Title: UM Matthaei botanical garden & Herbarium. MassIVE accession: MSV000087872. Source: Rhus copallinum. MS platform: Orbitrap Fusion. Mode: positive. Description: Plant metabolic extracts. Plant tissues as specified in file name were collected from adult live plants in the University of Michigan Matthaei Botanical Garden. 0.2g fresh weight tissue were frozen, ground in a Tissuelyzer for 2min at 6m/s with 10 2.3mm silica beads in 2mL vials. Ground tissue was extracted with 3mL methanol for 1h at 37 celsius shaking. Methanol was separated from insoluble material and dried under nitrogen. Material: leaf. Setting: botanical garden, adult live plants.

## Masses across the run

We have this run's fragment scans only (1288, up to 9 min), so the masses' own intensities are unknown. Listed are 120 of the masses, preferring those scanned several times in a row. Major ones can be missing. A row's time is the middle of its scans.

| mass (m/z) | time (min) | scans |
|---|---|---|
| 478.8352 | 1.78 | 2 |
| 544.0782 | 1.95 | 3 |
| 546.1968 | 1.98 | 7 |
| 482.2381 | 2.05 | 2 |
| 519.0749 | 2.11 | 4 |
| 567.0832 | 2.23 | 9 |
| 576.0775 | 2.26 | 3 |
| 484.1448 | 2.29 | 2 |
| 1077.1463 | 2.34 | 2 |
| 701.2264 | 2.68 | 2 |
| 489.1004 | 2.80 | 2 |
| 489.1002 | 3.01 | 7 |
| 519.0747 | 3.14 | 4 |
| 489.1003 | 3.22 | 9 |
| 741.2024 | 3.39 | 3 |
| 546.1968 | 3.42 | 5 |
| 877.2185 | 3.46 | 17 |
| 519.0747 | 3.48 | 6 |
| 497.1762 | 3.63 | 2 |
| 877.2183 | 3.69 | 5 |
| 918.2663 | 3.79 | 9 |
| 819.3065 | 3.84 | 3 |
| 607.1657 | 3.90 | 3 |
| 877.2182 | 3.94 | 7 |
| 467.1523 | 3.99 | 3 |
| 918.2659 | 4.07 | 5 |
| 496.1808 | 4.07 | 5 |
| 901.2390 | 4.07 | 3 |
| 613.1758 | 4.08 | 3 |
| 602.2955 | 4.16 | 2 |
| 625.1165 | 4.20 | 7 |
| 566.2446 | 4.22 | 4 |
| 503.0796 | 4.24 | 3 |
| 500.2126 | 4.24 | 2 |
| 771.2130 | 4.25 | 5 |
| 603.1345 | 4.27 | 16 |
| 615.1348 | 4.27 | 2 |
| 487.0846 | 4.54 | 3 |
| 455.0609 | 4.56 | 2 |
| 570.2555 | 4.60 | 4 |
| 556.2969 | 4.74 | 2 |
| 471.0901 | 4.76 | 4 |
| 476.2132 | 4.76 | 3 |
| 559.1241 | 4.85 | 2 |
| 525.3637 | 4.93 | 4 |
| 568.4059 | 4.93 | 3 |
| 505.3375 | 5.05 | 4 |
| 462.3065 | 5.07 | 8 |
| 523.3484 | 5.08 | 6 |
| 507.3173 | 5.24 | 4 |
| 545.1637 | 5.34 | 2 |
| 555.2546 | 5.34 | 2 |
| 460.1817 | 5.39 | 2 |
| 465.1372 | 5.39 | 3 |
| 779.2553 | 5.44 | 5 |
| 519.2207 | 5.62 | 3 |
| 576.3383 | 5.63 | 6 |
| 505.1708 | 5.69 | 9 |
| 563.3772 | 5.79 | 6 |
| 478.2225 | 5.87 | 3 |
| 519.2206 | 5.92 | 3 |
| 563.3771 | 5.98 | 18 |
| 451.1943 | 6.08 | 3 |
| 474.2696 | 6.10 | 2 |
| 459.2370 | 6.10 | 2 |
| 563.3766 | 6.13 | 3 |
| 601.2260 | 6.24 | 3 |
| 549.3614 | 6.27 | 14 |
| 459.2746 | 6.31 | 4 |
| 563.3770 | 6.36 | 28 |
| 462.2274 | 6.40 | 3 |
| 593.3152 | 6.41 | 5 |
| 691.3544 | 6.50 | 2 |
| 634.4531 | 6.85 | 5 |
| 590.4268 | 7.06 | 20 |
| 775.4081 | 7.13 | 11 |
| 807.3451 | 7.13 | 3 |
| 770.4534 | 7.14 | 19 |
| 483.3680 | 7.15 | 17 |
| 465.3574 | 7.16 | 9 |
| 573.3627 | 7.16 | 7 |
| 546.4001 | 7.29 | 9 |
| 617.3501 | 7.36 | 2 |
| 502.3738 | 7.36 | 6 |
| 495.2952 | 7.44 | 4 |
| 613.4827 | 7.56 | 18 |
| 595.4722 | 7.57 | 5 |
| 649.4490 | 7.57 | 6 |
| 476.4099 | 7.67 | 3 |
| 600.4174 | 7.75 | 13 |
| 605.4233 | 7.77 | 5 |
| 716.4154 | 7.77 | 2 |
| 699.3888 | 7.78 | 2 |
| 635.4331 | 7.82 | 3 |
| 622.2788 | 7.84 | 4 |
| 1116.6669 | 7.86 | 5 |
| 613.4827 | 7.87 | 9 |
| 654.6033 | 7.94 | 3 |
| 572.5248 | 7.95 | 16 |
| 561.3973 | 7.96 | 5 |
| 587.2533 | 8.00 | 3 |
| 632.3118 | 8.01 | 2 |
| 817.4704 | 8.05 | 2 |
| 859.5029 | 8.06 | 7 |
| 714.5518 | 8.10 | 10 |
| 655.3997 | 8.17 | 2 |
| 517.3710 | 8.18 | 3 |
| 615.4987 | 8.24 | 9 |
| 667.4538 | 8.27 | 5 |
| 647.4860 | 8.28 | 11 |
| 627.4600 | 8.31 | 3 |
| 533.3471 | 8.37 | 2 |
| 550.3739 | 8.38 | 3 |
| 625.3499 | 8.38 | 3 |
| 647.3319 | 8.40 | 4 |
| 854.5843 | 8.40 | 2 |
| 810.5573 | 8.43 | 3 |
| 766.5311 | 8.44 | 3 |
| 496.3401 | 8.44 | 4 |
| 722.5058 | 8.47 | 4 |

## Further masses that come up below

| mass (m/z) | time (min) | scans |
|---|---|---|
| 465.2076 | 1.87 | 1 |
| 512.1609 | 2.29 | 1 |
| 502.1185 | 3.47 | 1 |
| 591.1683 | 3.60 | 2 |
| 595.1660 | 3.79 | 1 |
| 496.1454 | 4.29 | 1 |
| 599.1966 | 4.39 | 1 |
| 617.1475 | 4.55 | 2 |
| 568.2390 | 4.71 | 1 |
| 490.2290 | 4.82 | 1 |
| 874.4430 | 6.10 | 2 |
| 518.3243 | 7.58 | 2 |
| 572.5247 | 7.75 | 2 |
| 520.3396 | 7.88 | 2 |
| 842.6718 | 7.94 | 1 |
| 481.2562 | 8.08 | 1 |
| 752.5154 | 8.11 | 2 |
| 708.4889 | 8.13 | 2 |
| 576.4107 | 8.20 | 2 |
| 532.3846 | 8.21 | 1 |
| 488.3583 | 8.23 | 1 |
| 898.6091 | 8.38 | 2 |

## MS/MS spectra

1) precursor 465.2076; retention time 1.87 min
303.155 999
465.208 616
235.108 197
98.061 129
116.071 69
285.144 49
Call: Tentatively COC1=C(NC(CCC(N)=O)COC2OC(CO)C(O)C(O)C2O)CC(O)(CO)CC1=O or a related isomer (C19H32N2O11, [M+H]+). Confidence 0.51.
Peak formulas, by exact mass: m/z 98.061 C5H8NO+ | m/z 116.071 C5H10NO2+ | m/z 235.108 C12H15N2O3+ | m/z 285.144 C13H21N2O5+ (C6H12O6 lost) | m/z 303.155 C13H23N2O6+ (C6H10O5 lost) | m/z 465.208 C19H33N2O11+ (precursor)
Chance of each structure for C19H32N2O11 [M+H]+: COC1=C(NC(CCC(N)=O)COC2OC(CO)C(O)C(O)C2O)CC(O)(CO)CC1=O: 0.38 | COC1=C(NC(CCC(N)=O)COC2C(CO)OC(O)C(O)C2O)CC(O)(CO)CC1=O: 0.18 | COC1=C(NC(CO)CCC(N)=O)CC(CO)(OC2C(CO)OC(O)C(O)C2O)CC1=O: 0.03 | none of these: 0.41

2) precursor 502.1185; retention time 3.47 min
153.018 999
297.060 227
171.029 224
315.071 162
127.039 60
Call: C20H20O14, seen as [M+NH4]+. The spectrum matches [3,4,5-trihydroxy-6-(3,4,5-trihydroxybenzoyl)oxyoxan-2-yl]methyl 3,4,5-trihydroxybenzoate, O=C(OCC1OC(OC(=O)c2cc(O)c(O)c(O)c2)C(O)C(O)C1O)c1cc(O)c(O)c(O)c1 (MSI level 2). Regioisomers cannot be ruled out by MS2. (Phenylpropanoids and polyketides / Tannins).
Peak formulas, by exact mass: m/z 127.039 C6H7O3+ | m/z 153.018 C7H5O4+ | m/z 171.029 C7H7O5+ | m/z 297.060 C13H13O8+ | m/z 315.071 C13H15O9+ (C7H9NO5 lost)

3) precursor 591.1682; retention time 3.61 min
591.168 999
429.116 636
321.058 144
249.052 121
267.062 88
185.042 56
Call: Tentatively O=C(OCc1ccccc1)c1c(OC2OC(CO)C(O)C(O)C2O)cccc1OC1OC(CO)C(O)C(O)C1O or a related isomer (C26H32O14, [M+Na]+). Confidence 0.51. Likely class: Organooxygen compounds.
Peak formulas, by exact mass: m/z 185.042 C6H10NaO5+ | m/z 249.052 C14H10NaO3+ | m/z 267.062 C14H12NaO4+ | m/z 321.058 C13H14NaO8+ | m/z 429.116 C20H22NaO9+ (C6H10O5 lost) | m/z 591.168 C26H32NaO14+ (precursor)
Chance of each structure for C26H32O14 [M+Na]+: O=C(OCc1ccccc1)c1c(OC2OC(CO)C(O)C(O)C2O)cccc1OC1OC(CO)C(O)C(O)C1O: 0.12 | O=C(OCc1ccccc1)c1cccc(OC2OC(CO)C(O)C(O)C2O)c1OC1OC(CO)C(O)C(O)C1O: 0.11 | none of these: 0.77

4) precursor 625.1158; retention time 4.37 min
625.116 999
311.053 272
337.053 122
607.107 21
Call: Tentatively O=C(OCC1OC(Oc2cc(O)c3c(c2)OC(c2cc(O)cc(O)c2)CC3=O)C(O)C(O)C1O)c1cc(O)c(O)c(O)c1 or a related isomer (C28H26O15, [M+Na]+). Confidence 0.52.
Peak formulas, by exact mass: m/z 311.053 C15H12NaO6+ | m/z 337.053 C13H14NaO9+ | m/z 607.107 C28H24NaO14+ (H2O lost) | m/z 625.116 C28H26NaO15+ (precursor)
Chance of each structure for C28H26O15 [M+Na]+: O=C(OCC1OC(Oc2cc(O)c3c(c2)OC(c2cc(O)cc(O)c2)CC3=O)C(O)C(O)C1O)c1cc(O)c(O)c(O)c1: 0.13 | Eriodictyol 7-(6-galloylglucoside), O=C(OCC1OC(Oc2cc(O)c3c(c2)OC(c2ccc(O)c(O)c2)CC3=O)C(O)C(O)C1O)c1cc(O)c(O)c(O)c1: 0.05 | none of these: 0.82

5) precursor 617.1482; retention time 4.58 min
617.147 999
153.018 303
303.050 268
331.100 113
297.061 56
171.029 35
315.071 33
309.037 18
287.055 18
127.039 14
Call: Tentatively kaempferol-3-O-rutinoside, CC1OC(OCC2OC(Oc3c(-c4ccc(O)cc4)oc4cc(O)cc(O)c4c3=O)C(O)C(O)C2O)C(O)C(O)C1O or a related isomer (C27H30O15, [M+Na]+). Confidence 0.64. Likely class: Flavonoids.
Peak formulas, by exact mass: m/z 127.039 C6H7O3+ | m/z 153.018 C7H5O4+ | m/z 171.029 C7H7O5+ | m/z 287.055 C15H11O6+ | m/z 297.061 C13H13O8+ | m/z 303.050 C15H11O7+ | m/z 309.037 C15H10NaO6+ | m/z 315.071 C13H15O9+ | m/z 331.100 C12H20NaO9+ | m/z 617.147 C27H30NaO15+ (precursor)

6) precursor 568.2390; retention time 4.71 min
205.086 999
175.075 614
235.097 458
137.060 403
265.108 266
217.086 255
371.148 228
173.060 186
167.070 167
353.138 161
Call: Tentatively Isoeucommin A, COc1cc(C2OCC3C(c4cc(OC)c(O)c(OC)c4)OCC23)ccc1OC1OC(CO)C(O)C(O)C1O or a related isomer (C27H34O12, [M+NH4]+). Confidence 0.52. Likely class: Lignan glycosides.
Peak formulas, by exact mass: m/z 137.060 C8H9O2+ | m/z 167.070 C9H11O3+ | m/z 173.060 C11H9O2+ | m/z 175.075 C11H11O2+ | m/z 205.086 C12H13O3+ | m/z 217.086 C13H13O3+ | m/z 235.097 C13H15O4+ | m/z 265.108 C14H17O5+ | m/z 371.148 C21H23O6+ (C6H15NO6 lost)
Chance of each structure for C27H34O12 [M+NH4]+: Isoeucommin A, COc1cc(C2OCC3C(c4cc(OC)c(O)c(OC)c4)OCC23)ccc1OC1OC(CO)C(O)C(O)C1O: 0.26 | Eucommin A, COc1cc(C2OCC3C(c4cc(OC)c(OC5OC(CO)C(O)C(O)C5O)c(OC)c4)OCC23)ccc1O: 0.11 | none of these: 0.63

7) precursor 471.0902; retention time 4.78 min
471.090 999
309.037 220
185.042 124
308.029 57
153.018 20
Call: [M+Na]+ of C21H20O11; probably Kaempferol-3-O-glucoside, O=c1c(OC2OC(CO)C(O)C(O)C2O)c(-c2ccc(O)cc2)oc2cc(O)cc(O)c12 or a near isomer. Confidence 0.81. Likely class: Flavonoids.
Peak formulas, by exact mass: m/z 153.018 C7H5O4+ | m/z 185.042 C6H10NaO5+ | m/z 308.029 C15H9NaO6+• | m/z 309.037 C15H10NaO6+ (C6H10O5 lost) | m/z 471.090 C21H20NaO11+ (precursor)

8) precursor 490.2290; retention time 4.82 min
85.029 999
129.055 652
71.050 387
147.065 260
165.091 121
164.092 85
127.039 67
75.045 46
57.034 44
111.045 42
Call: Tentatively Eugenol rutinoside, C=CCc1ccc(OC2OC(COC3OC(C)C(O)C(O)C3O)C(O)C(O)C2O)c(OC)c1 or a related isomer (C22H32O11, [M+NH4]+). Confidence 0.52.
Peak formulas, by exact mass: m/z 57.034 C3H5O+ | m/z 71.050 C4H7O+ | m/z 75.045 C3H7O2+ | m/z 85.029 C4H5O2+ | m/z 111.045 C6H7O2+ | m/z 127.039 C6H7O3+ | m/z 129.055 C6H9O3+ | m/z 147.065 C6H11O4+ | m/z 164.092 C6H14NO4+ | m/z 165.091 C10H13O2+
Chance of each structure for C22H32O11 [M+NH4]+: Eugenol rutinoside, C=CCc1ccc(OC2OC(COC3OC(C)C(O)C(O)C3O)C(O)C(O)C2O)c(OC)c1: 0.35 | none of these: 0.65

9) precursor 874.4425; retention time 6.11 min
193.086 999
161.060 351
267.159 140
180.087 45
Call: Tentatively CCCCOCC=Cc1cc(OC)c(OC2OC(CO)C(O)C(O)C2O)c(OC)c1 or a related isomer (C21H32O9, [2M+NH4]+). Confidence 0.59. Likely class: Organooxygen compounds. Another ion of the same compound would help confirm this.
Peak formulas, by exact mass: m/z 161.060 C10H9O2+ | m/z 180.087 C6H14NO5+ | m/z 193.086 C11H13O3+ | m/z 267.159 C15H23O4+

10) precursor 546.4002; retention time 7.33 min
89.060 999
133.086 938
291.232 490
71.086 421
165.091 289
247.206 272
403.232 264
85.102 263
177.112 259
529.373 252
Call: Tentatively CCCCCCCCCc1ccc(OCCOCCOCCOCCOCCOCCOCCO)cc1 or a related isomer (C29H52O8, [M+NH4]+). Confidence 0.52. Likely class: Benzene and substituted derivatives.
Peak formulas, by exact mass: m/z 71.086 C5H11+ | m/z 85.102 C6H13+ | m/z 165.091 C10H13O2+ | m/z 247.206 C17H27O+ | m/z 291.232 C19H31O2+ | m/z 403.232 C20H35O8+ (C9H21N lost) | m/z 529.373 C29H53O8+ (NH3 lost)
Chance of each structure for C29H52O8 [M+NH4]+: CCCCCCCCCc1ccc(OCCOCCOCCOCCOCCOCCOCCO)cc1: 0.22 | CCCCCCC(C)(C)c1ccc(OCCOCCOCCOCCOCCOCCOCCO)cc1: 0.18 | none of these: 0.60

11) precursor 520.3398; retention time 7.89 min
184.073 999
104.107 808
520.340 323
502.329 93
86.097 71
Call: Lipid: LPC 18:2 (C26H50NO7P, [M+H]+). Double-bond position and branching are not determined.
Peak formulas, by exact mass: m/z 86.097 C5H12N+ | m/z 104.107 C5H14NO+ | m/z 184.073 C5H15NO4P+ | m/z 502.329 C26H49NO6P+ (H2O lost) | m/z 520.340 C26H51NO7P+ (precursor)

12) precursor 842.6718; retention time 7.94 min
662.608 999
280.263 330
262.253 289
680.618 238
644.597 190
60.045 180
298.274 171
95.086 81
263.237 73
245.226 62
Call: Likely the lipid HexCer 42:2;O4 (C48H91NO10, [M+H]+). Confidence 0.70.
Peak formulas, by exact mass: m/z 60.045 C2H6NO+ | m/z 95.086 C7H11+ | m/z 245.226 C18H29+ | m/z 262.253 C18H32N+ | m/z 263.237 C18H31O+ | m/z 280.263 C18H34NO+ | m/z 298.274 C18H36NO2+ | m/z 644.597 C42H78NO3+ (C6H14O7 lost) | m/z 662.608 C42H80NO4+ (C6H12O6 lost) | m/z 680.618 C42H82NO5+ (C6H10O5 lost)

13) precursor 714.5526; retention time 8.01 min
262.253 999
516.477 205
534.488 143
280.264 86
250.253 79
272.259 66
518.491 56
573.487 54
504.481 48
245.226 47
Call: A weak lead: HexCer 34:2;O3, C40H75NO9, [M+H]+. Confidence 0.63.
Peak formulas, by exact mass: m/z 245.226 C18H29+ | m/z 250.253 C17H32N+ | m/z 262.253 C18H32N+ | m/z 272.259 C16H34NO2+ | m/z 280.264 C18H34NO+ | m/z 516.477 C34H62NO2+ (C6H14O7 lost) | m/z 534.488 C34H64NO3+ (C6H12O6 lost) | m/z 573.487 C37H65O4+

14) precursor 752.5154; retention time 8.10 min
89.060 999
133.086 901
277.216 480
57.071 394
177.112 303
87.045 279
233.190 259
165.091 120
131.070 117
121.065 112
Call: [M+NH4]+ of C38H70O13, probably CC(C)(C)CC(C)(C)c1ccc(OCCOCCOCCOCCOCCOCCOCCOCCOCCOCCOCCOCCO)cc1. Confidence 0.74. Likely class: Benzene and substituted derivatives.
Peak formulas, by exact mass: m/z 57.071 C4H9+ from *C(C)(C)C | m/z 87.045 C4H7O2+ | m/z 89.060 C4H9O2+ from *CCOCCO | m/z 121.065 C8H9O+ | m/z 131.070 C6H11O3+ | m/z 133.086 C6H13O3+ from *CCOCCOCCO | m/z 165.091 C10H13O2+ | m/z 177.112 C8H17O4+ from *CCOCCOCCOCCO | m/z 233.190 C16H25O+ from *CCOc1ccc(C(C)(C)CC(C)(C)C)cc1 | m/z 277.216 C18H29O2+ from *CCOCCOc1ccc(C(C)(C)CC(C)(C)C)cc1
Chance of each structure for C38H70O13 [M+NH4]+: CC(C)(C)CC(C)(C)c1ccc(OCCOCCOCCOCCOCCOCCOCCOCCOCCOCCOCCOCCO)cc1: 0.74 | CCCCCCCCc1ccc(OCCOCCOCCOCCOCCOCCOCCOCCOCCOCCOCCOCCO)cc1: 0.04 | none of these: 0.22

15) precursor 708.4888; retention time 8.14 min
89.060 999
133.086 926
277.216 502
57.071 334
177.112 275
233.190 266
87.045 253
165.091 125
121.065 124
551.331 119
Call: [M+NH4]+ of C36H66O12, probably Octoxynol-11, CC(C)(C)CC(C)(C)c1ccc(OCCOCCOCCOCCOCCOCCOCCOCCOCCOCCOCCO)cc1. Confidence 0.74. Likely class: Benzene and substituted derivatives.
Peak formulas, by exact mass: m/z 57.071 C4H9+ from *C(C)(C)C | m/z 87.045 C4H7O2+ | m/z 89.060 C4H9O2+ from *CCOCCO | m/z 121.065 C8H9O+ | m/z 133.086 C6H13O3+ from *CCOCCOCCO | m/z 165.091 C10H13O2+ | m/z 177.112 C8H17O4+ from *CCOCCOCCOCCO | m/z 233.190 C16H25O+ from *CCOc1ccc(C(C)(C)CC(C)(C)C)cc1 | m/z 277.216 C18H29O2+ from *CCOCCOc1ccc(C(C)(C)CC(C)(C)C)cc1
Chance of each structure for C36H66O12 [M+NH4]+: Octoxynol-11, CC(C)(C)CC(C)(C)c1ccc(OCCOCCOCCOCCOCCOCCOCCOCCOCCOCCOCCO)cc1: 0.74 | CCCCCCCCc1ccc(OCCOCCOCCOCCOCCOCCOCCOCCOCCOCCOCCO)cc1: 0.03 | none of these: 0.23

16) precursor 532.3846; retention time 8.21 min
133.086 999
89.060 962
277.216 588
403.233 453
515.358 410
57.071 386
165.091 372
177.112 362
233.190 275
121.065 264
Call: [M+NH4]+ of C28H50O8, probably CC(C)(C)CC(C)(C)c1ccc(OCCOCCOCCOCCOCCOCCOCCO)cc1. Confidence 0.79. Likely class: Benzene and substituted derivatives.
Peak formulas, by exact mass: m/z 57.071 C4H9+ from *C(C)(C)C | m/z 121.065 C8H9O+ | m/z 165.091 C10H13O2+ | m/z 233.190 C16H25O+ from *CCOc1ccc(C(C)(C)CC(C)(C)C)cc1 | m/z 277.216 C18H29O2+ from *CCOCCOc1ccc(C(C)(C)CC(C)(C)C)cc1 | m/z 403.233 C20H35O8+ from *c1ccc(OCCOCCOCCOCCOCCOCCOCCO)cc1 | m/z 515.358 C28H51O8+ (NH3 lost)
Chance of each structure for C28H50O8 [M+NH4]+: CC(C)(C)CC(C)(C)c1ccc(OCCOCCOCCOCCOCCOCCOCCO)cc1: 0.79 | none of these: 0.21

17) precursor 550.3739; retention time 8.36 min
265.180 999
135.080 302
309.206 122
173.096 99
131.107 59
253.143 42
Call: Tentatively CCCCOCCOCC(O)COc1ccc(C(C)(C)c2ccc(OCC(O)COCCCC)cc2)cc1 (C31H48O7, [M+NH4]+). Confidence 0.65. Likely class: Benzene and substituted derivatives.
Peak formulas, by exact mass: m/z 131.107 C7H15O2+ | m/z 135.080 C9H11O+ | m/z 173.096 C12H13O+ | m/z 253.143 C14H21O4+ | m/z 265.180 C16H25O3+ | m/z 309.206 C18H29O4+
Chance of each structure for C31H48O7 [M+NH4]+: CCCCOCCOCC(O)COc1ccc(C(C)(C)c2ccc(OCC(O)COCCCC)cc2)cc1: 0.65 | CC(C)COCCOCC(O)COc1ccc(C(C)(C)c2ccc(OCC(O)COCC(C)C)cc2)cc1 (in silico): 0.03 | none of these: 0.32

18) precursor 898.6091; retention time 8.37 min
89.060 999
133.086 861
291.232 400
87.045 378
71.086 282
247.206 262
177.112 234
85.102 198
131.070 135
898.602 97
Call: Tentatively CCCCCCCCCc1ccc(OCCOCCOCCOCCOCCOCCOCCOCCOCCOCCOCCOCCOCCOCCOCCO)cc1 or a related isomer (C45H84O16, [M+NH4]+). Confidence 0.52.
Peak formulas, by exact mass: m/z 71.086 C5H11+ | m/z 85.102 C6H13+ | m/z 87.045 C4H7O2+ | m/z 89.060 C4H9O2+ | m/z 131.070 C6H11O3+ | m/z 133.086 C6H13O3+ | m/z 177.112 C8H17O4+ | m/z 247.206 C17H27O+ | m/z 291.232 C19H31O2+ | m/z 898.602 C45H88NO16+ (precursor)
Chance of each structure for C45H84O16 [M+NH4]+: CCCCCCCCCc1ccc(OCCOCCOCCOCCOCCOCCOCCOCCOCCOCCOCCOCCOCCOCCOCCO)cc1: 0.39 | CCC(C)CCC(CC)c1ccc(OCCOCCOCCOCCOCCOCCOCCOCCOCCOCCOCCOCCOCCOCCOCCO)cc1: 0.04 | none of these: 0.57

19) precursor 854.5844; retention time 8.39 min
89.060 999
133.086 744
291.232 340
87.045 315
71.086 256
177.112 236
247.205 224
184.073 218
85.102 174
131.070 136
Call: Tentatively CCCCCCCCCc1ccc(OCCOCCOCCOCCOCCOCCOCCOCCOCCOCCOCCOCCOCCOCCO)cc1 or a related isomer (C43H80O15, [M+NH4]+). Confidence 0.52.
Peak formulas, by exact mass: m/z 71.086 C5H11+ | m/z 85.102 C6H13+ | m/z 87.045 C4H7O2+ | m/z 89.060 C4H9O2+ | m/z 131.070 C6H11O3+ | m/z 133.086 C6H13O3+ | m/z 177.112 C8H17O4+ | m/z 247.205 C17H27O+ | m/z 291.232 C19H31O2+
Chance of each structure for C43H80O15 [M+NH4]+: CCCCCCCCCc1ccc(OCCOCCOCCOCCOCCOCCOCCOCCOCCOCCOCCOCCOCCOCCO)cc1: 0.33 | CCC(C)CCC(CC)c1ccc(OCCOCCOCCOCCOCCOCCOCCOCCOCCOCCOCCOCCOCCOCCO)cc1: 0.06 | CCCCCCC(C)(C)c1ccc(OCCOCCOCCOCCOCCOCCOCCOCCOCCOCCOCCOCCOCCOCCO)cc1: 0.04 | none of these: 0.57

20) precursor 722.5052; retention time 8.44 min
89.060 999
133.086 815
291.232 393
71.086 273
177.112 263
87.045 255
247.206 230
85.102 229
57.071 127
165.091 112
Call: Tentatively CCCCCCCCCc1ccc(OCCOCCOCCOCCOCCOCCOCCOCCOCCOCCOCCO)cc1 or a related isomer (C37H68O12, [M+NH4]+). Confidence 0.53. Likely class: Phenol ethers.
Peak formulas, by exact mass: m/z 57.071 C4H9+ | m/z 71.086 C5H11+ | m/z 85.102 C6H13+ | m/z 87.045 C4H7O2+ | m/z 89.060 C4H9O2+ | m/z 133.086 C6H13O3+ | m/z 165.091 C10H13O2+ | m/z 177.112 C8H17O4+ | m/z 247.206 C17H27O+ | m/z 291.232 C19H31O2+
Chance of each structure for C37H68O12 [M+NH4]+: CCCCCCCCCc1ccc(OCCOCCOCCOCCOCCOCCOCCOCCOCCOCCOCCO)cc1: 0.37 | CCCCCCC(C)(C)c1ccc(OCCOCCOCCOCCOCCOCCOCCOCCOCCOCCOCCO)cc1: 0.11 | CCC(C)CCC(CC)c1ccc(OCCOCCOCCOCCOCCOCCOCCOCCOCCOCCOCCO)cc1: 0.06 | none of these: 0.46

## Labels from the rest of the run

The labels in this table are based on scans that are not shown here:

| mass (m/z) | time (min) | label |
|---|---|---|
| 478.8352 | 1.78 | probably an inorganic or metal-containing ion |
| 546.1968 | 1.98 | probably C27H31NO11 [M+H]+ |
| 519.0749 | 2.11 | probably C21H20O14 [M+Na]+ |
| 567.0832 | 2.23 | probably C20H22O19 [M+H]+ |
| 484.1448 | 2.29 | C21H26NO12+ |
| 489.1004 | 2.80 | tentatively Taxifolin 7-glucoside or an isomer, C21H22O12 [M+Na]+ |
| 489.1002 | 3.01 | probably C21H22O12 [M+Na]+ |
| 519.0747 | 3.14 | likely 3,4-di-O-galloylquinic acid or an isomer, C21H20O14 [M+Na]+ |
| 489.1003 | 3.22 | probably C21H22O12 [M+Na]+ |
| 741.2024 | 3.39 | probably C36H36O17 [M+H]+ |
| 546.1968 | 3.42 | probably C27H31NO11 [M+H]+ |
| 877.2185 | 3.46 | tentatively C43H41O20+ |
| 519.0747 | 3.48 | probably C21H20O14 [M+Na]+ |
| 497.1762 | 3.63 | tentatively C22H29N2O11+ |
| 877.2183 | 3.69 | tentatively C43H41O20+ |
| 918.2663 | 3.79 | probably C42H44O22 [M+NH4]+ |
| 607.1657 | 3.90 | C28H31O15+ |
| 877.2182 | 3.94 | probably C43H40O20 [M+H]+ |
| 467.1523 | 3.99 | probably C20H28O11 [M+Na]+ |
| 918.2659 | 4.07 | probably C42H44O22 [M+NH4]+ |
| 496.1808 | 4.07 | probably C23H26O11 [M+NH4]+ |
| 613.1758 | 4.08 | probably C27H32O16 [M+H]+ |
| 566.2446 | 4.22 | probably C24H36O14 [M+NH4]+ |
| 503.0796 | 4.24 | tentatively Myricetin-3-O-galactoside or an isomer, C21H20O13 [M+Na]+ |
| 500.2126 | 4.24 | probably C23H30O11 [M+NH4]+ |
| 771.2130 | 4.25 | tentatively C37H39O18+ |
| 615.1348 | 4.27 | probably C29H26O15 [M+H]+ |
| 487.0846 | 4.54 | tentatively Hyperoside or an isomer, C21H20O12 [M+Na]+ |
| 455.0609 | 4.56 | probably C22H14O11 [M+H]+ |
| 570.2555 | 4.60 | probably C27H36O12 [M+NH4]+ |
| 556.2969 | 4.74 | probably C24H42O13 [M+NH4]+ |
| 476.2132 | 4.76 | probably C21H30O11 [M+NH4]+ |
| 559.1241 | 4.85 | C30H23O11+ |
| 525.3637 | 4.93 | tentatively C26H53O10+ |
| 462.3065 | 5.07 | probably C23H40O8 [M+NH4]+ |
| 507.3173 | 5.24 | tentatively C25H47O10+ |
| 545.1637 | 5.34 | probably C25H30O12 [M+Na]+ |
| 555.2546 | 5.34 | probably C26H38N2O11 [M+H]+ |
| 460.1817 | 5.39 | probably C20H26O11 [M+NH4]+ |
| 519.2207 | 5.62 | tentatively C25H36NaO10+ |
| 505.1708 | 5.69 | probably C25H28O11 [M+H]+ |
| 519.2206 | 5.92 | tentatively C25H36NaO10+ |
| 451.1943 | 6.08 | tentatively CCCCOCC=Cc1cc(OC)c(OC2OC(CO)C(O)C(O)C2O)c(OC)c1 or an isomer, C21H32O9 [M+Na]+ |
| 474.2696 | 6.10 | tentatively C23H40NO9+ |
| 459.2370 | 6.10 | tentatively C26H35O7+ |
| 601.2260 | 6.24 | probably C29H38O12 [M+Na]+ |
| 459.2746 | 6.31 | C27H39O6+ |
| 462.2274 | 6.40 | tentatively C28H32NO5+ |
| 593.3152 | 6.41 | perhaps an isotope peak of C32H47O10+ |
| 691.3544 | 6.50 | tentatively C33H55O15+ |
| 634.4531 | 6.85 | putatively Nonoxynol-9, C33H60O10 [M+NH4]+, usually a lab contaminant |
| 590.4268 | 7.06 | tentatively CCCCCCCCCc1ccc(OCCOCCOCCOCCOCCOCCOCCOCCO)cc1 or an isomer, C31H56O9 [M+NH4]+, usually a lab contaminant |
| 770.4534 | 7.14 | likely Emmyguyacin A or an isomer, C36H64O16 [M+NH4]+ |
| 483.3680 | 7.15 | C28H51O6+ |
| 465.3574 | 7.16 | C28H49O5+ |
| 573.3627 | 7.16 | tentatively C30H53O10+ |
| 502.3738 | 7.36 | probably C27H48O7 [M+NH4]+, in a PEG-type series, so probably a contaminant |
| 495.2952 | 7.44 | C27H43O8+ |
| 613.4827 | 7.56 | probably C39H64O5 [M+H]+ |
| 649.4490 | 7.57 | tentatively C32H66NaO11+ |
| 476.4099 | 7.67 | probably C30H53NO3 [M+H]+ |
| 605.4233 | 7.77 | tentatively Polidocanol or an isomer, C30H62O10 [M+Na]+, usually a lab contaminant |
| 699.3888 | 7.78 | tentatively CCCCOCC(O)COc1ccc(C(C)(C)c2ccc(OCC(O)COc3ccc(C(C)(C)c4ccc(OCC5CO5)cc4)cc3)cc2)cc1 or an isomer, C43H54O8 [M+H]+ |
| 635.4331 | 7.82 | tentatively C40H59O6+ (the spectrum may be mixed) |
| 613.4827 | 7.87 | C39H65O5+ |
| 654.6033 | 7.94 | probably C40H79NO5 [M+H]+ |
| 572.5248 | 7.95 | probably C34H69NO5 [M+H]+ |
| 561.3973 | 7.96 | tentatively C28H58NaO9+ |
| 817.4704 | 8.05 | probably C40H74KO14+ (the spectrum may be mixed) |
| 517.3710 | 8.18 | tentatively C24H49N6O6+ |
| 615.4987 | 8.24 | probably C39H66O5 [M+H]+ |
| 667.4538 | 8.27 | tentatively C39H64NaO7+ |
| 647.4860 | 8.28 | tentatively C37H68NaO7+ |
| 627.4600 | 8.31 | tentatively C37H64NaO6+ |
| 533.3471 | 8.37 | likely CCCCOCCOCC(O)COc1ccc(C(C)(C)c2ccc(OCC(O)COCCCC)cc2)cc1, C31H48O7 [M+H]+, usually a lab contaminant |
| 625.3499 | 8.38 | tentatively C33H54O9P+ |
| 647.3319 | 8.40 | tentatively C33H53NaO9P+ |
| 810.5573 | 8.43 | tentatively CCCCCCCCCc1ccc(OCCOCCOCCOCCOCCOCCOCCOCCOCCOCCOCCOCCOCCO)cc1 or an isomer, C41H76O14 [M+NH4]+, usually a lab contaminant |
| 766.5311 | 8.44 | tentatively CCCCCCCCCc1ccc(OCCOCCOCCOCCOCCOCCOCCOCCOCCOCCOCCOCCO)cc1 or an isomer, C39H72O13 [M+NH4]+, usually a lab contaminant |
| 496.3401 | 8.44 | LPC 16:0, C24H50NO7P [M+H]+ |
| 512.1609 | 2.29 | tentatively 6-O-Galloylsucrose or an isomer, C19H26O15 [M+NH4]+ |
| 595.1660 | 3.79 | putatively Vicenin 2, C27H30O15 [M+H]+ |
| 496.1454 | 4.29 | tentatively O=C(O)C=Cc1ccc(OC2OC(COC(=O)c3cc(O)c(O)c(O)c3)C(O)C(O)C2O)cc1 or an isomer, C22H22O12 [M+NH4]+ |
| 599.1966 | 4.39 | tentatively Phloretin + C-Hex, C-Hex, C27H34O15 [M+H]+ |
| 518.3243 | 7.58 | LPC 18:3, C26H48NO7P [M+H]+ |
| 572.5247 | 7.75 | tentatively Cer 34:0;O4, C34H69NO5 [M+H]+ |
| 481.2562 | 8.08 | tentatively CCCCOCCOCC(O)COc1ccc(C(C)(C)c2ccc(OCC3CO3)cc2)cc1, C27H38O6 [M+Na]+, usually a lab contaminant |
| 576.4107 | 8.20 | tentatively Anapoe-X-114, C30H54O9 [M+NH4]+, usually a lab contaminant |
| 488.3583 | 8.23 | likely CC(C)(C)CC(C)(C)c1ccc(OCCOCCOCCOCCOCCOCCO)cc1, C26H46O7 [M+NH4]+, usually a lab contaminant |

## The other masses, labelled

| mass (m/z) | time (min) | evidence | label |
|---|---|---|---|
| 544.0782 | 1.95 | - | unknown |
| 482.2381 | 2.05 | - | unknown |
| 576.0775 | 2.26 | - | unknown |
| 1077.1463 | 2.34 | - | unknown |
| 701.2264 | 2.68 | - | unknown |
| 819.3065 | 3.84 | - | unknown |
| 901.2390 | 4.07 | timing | probably [M+H]+ of the molecule that gives 918.2659 (C42H44O22) |
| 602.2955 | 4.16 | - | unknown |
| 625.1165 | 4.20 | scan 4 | tentatively O=C(OCC1OC(Oc2cc(O)c3c(c2)OC(c2cc(O)cc(O)c2)CC3=O)C(O)C(O)C1O)c1cc(O)c(O)c(O)c1 or an isomer, C28H26O15 [M+Na]+ |
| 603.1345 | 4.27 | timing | probably [M+H]+ of the molecule that gives 625.1165 (C28H26O15) |
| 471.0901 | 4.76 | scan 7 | likely Kaempferol-3-O-glucoside or an isomer, C21H20O11 [M+Na]+ |
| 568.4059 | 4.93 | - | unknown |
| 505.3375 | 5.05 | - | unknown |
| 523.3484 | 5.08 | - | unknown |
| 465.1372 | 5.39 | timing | probably [M+Na]+ of the molecule that gives 460.1817 (C20H26O11) |
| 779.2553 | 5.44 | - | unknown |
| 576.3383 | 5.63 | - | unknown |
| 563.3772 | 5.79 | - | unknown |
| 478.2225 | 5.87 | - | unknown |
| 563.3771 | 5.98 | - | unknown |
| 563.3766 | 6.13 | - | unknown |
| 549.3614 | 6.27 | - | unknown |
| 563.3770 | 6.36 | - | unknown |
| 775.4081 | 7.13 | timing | probably [M+Na]+ of the molecule that gives 770.4534 (likely Emmyguyacin A or an isomer) |
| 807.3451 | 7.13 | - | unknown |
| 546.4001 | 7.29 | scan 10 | tentatively CCCCCCCCCc1ccc(OCCOCCOCCOCCOCCOCCOCCO)cc1 or an isomer, C29H52O8 [M+NH4]+, usually a lab contaminant |
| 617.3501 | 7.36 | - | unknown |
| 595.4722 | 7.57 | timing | probably [M+H-H2O]+ of the molecule that gives 613.4827 (C39H64O5) |
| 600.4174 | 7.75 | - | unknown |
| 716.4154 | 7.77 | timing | probably [M+NH4]+ of the molecule that gives 699.3888 (C43H54O8) |
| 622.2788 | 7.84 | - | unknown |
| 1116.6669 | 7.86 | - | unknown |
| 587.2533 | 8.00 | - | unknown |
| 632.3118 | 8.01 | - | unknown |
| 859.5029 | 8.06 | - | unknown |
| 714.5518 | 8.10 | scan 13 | tentatively HexCer 34:2;O3, C40H75NO9 [M+H]+ |
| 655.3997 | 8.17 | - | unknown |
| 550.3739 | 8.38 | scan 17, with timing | probably [M+NH4]+ of the molecule that gives 533.3471 (C31H48O7), usually a lab contaminant |
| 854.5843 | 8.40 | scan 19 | tentatively CCCCCCCCCc1ccc(OCCOCCOCCOCCOCCOCCOCCOCCOCCOCCOCCOCCOCCOCCO)cc1 or an isomer, C43H80O15 [M+NH4]+, usually a lab contaminant |
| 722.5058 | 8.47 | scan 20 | tentatively CCCCCCCCCc1ccc(OCCOCCOCCOCCOCCOCCOCCOCCOCCOCCOCCO)cc1 or an isomer, C37H68O12 [M+NH4]+, usually a lab contaminant |
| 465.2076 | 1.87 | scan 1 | tentatively COC1=C(NC(CCC(N)=O)COC2OC(CO)C(O)C(O)C2O)CC(O)(CO)CC1=O or an isomer, C19H32N2O11 [M+H]+ |
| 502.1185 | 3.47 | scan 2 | putatively [3,4,5-trihydroxy-6-(3,4,5-trihydroxybenzoyl)oxyoxan-2-yl]methyl 3,4,5-trihydroxybenzoate or an isomer, C20H20O14 [M+NH4]+ |
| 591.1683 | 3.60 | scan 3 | tentatively O=C(OCc1ccccc1)c1c(OC2OC(CO)C(O)C(O)C2O)cccc1OC1OC(CO)C(O)C(O)C1O or an isomer, C26H32O14 [M+Na]+ |
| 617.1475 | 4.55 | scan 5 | tentatively kaempferol-3-O-rutinoside or an isomer, C27H30O15 [M+Na]+ |
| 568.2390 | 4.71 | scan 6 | tentatively Isoeucommin A or an isomer, C27H34O12 [M+NH4]+ |
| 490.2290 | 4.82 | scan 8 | tentatively Eugenol rutinoside or an isomer, C22H32O11 [M+NH4]+ |
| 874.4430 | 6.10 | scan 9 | tentatively CCCCOCC=Cc1cc(OC)c(OC2OC(CO)C(O)C(O)C2O)c(OC)c1 or an isomer, C21H32O9 [2M+NH4]+ |
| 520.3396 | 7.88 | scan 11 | LPC 18:2, C26H50NO7P [M+H]+ |
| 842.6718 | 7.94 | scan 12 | likely HexCer 42:2;O4, C48H91NO10 [M+H]+ |
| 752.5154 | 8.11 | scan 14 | likely CC(C)(C)CC(C)(C)c1ccc(OCCOCCOCCOCCOCCOCCOCCOCCOCCOCCOCCOCCO)cc1, C38H70O13 [M+NH4]+, usually a lab contaminant |
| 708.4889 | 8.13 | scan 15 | likely Octoxynol-11, C36H66O12 [M+NH4]+, usually a lab contaminant |
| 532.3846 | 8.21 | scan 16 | likely CC(C)(C)CC(C)(C)c1ccc(OCCOCCOCCOCCOCCOCCOCCO)cc1, C28H50O8 [M+NH4]+, usually a lab contaminant |
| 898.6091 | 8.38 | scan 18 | tentatively CCCCCCCCCc1ccc(OCCOCCOCCOCCOCCOCCOCCOCCOCCOCCOCCOCCOCCOCCOCCO)cc1 or an isomer, C45H84O16 [M+NH4]+, usually a lab contaminant |

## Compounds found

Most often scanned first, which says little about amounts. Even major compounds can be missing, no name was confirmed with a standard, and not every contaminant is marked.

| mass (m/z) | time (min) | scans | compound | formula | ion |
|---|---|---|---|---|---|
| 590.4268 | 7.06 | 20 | tentatively CCCCCCCCCc1ccc(OCCOCCOCCOCCOCCOCCOCCOCCO)cc1 or an isomer, usually a lab contaminant | C31H56O9 | [M+NH4]+ |
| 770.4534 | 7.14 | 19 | likely Emmyguyacin A or an isomer | C36H64O16 | [M+NH4]+ |
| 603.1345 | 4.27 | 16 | tentatively O=C(OCC1OC(Oc2cc(O)c3c(c2)OC(c2cc(O)cc(O)c2)CC3=O)C(O)C(O)C1O)c1cc(O)c(O)c(O)c1 or an isomer | C28H26O15 | probably [M+H]+ |
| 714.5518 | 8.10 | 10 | tentatively HexCer 34:2;O3 | C40H75NO9 | [M+H]+ |
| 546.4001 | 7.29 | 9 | tentatively CCCCCCCCCc1ccc(OCCOCCOCCOCCOCCOCCOCCO)cc1 or an isomer, usually a lab contaminant | C29H52O8 | [M+NH4]+ |
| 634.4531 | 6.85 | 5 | putatively Nonoxynol-9, usually a lab contaminant | C33H60O10 | [M+NH4]+ |
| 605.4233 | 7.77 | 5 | tentatively Polidocanol or an isomer, usually a lab contaminant | C30H62O10 | [M+Na]+ |
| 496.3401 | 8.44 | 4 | LPC 16:0 | C24H50NO7P | [M+H]+ |
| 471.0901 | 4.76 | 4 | likely Kaempferol-3-O-glucoside or an isomer | C21H20O11 | [M+Na]+ |
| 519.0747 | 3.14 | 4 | likely 3,4-di-O-galloylquinic acid or an isomer | C21H20O14 | [M+Na]+ |
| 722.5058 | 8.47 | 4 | tentatively CCCCCCCCCc1ccc(OCCOCCOCCOCCOCCOCCOCCOCCOCCOCCOCCO)cc1 or an isomer, usually a lab contaminant | C37H68O12 | [M+NH4]+ |
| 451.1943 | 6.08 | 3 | tentatively CCCCOCC=Cc1cc(OC)c(OC2OC(CO)C(O)C(O)C2O)c(OC)c1 or an isomer | C21H32O9 | [M+Na]+ |
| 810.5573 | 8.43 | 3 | tentatively CCCCCCCCCc1ccc(OCCOCCOCCOCCOCCOCCOCCOCCOCCOCCOCCOCCOCCO)cc1 or an isomer, usually a lab contaminant | C41H76O14 | [M+NH4]+ |
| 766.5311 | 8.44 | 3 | tentatively CCCCCCCCCc1ccc(OCCOCCOCCOCCOCCOCCOCCOCCOCCOCCOCCOCCO)cc1 or an isomer, usually a lab contaminant | C39H72O13 | [M+NH4]+ |
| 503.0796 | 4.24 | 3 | tentatively Myricetin-3-O-galactoside or an isomer | C21H20O13 | [M+Na]+ |
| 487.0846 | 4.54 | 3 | tentatively Hyperoside or an isomer | C21H20O12 | [M+Na]+ |
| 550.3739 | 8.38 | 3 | likely CCCCOCCOCC(O)COc1ccc(C(C)(C)c2ccc(OCC(O)COCCCC)cc2)cc1, usually a lab contaminant | C31H48O7 | probably [M+NH4]+ |
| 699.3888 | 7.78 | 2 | tentatively CCCCOCC(O)COc1ccc(C(C)(C)c2ccc(OCC(O)COc3ccc(C(C)(C)c4ccc(OCC5CO5)cc4)cc3)cc2)cc1 or an isomer | C43H54O8 | [M+H]+ |
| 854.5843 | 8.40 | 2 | tentatively CCCCCCCCCc1ccc(OCCOCCOCCOCCOCCOCCOCCOCCOCCOCCOCCOCCOCCOCCO)cc1 or an isomer, usually a lab contaminant | C43H80O15 | [M+NH4]+ |
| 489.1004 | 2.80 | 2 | tentatively Taxifolin 7-glucoside or an isomer | C21H22O12 | [M+Na]+ |
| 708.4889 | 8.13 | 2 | likely Octoxynol-11, usually a lab contaminant | C36H66O12 | [M+NH4]+ |
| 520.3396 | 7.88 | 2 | LPC 18:2 | C26H50NO7P | [M+H]+ |
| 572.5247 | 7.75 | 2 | tentatively Cer 34:0;O4 | C34H69NO5 | [M+H]+ |
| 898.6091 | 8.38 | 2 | tentatively CCCCCCCCCc1ccc(OCCOCCOCCOCCOCCOCCOCCOCCOCCOCCOCCOCCOCCOCCOCCO)cc1 or an isomer, usually a lab contaminant | C45H84O16 | [M+NH4]+ |
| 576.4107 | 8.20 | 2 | tentatively Anapoe-X-114, usually a lab contaminant | C30H54O9 | [M+NH4]+ |
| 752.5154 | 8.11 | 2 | likely CC(C)(C)CC(C)(C)c1ccc(OCCOCCOCCOCCOCCOCCOCCOCCOCCOCCOCCOCCO)cc1, usually a lab contaminant | C38H70O13 | [M+NH4]+ |
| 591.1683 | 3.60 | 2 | tentatively O=C(OCc1ccccc1)c1c(OC2OC(CO)C(O)C(O)C2O)cccc1OC1OC(CO)C(O)C(O)C1O or an isomer | C26H32O14 | [M+Na]+ |
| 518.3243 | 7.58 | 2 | LPC 18:3 | C26H48NO7P | [M+H]+ |
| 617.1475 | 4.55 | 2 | tentatively kaempferol-3-O-rutinoside or an isomer | C27H30O15 | [M+Na]+ |
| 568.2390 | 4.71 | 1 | tentatively Isoeucommin A or an isomer | C27H34O12 | [M+NH4]+ |
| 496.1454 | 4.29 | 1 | tentatively O=C(O)C=Cc1ccc(OC2OC(COC(=O)c3cc(O)c(O)c(O)c3)C(O)C(O)C2O)cc1 or an isomer | C22H22O12 | [M+NH4]+ |
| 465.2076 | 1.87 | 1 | tentatively COC1=C(NC(CCC(N)=O)COC2OC(CO)C(O)C(O)C2O)CC(O)(CO)CC1=O or an isomer | C19H32N2O11 | [M+H]+ |
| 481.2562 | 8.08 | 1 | tentatively CCCCOCCOCC(O)COc1ccc(C(C)(C)c2ccc(OCC3CO3)cc2)cc1, usually a lab contaminant | C27H38O6 | [M+Na]+ |
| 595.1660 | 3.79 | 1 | putatively Vicenin 2 | C27H30O15 | [M+H]+ |
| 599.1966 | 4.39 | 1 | tentatively Phloretin + C-Hex, C-Hex | C27H34O15 | [M+H]+ |
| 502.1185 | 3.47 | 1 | putatively [3,4,5-trihydroxy-6-(3,4,5-trihydroxybenzoyl)oxyoxan-2-yl]methyl 3,4,5-trihydroxybenzoate or an isomer | C20H20O14 | [M+NH4]+ |
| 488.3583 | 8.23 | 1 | likely CC(C)(C)CC(C)(C)c1ccc(OCCOCCOCCOCCOCCOCCO)cc1, usually a lab contaminant | C26H46O7 | [M+NH4]+ |
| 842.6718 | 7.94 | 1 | likely HexCer 42:2;O4 | C48H91NO10 | [M+H]+ |
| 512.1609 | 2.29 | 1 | tentatively 6-O-Galloylsucrose or an isomer | C19H26O15 | [M+NH4]+ |
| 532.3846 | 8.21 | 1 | likely CC(C)(C)CC(C)(C)c1ccc(OCCOCCOCCOCCOCCOCCOCCO)cc1, usually a lab contaminant | C28H50O8 | [M+NH4]+ |
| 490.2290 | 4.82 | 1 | tentatively Eugenol rutinoside or an isomer | C22H32O11 | [M+NH4]+ |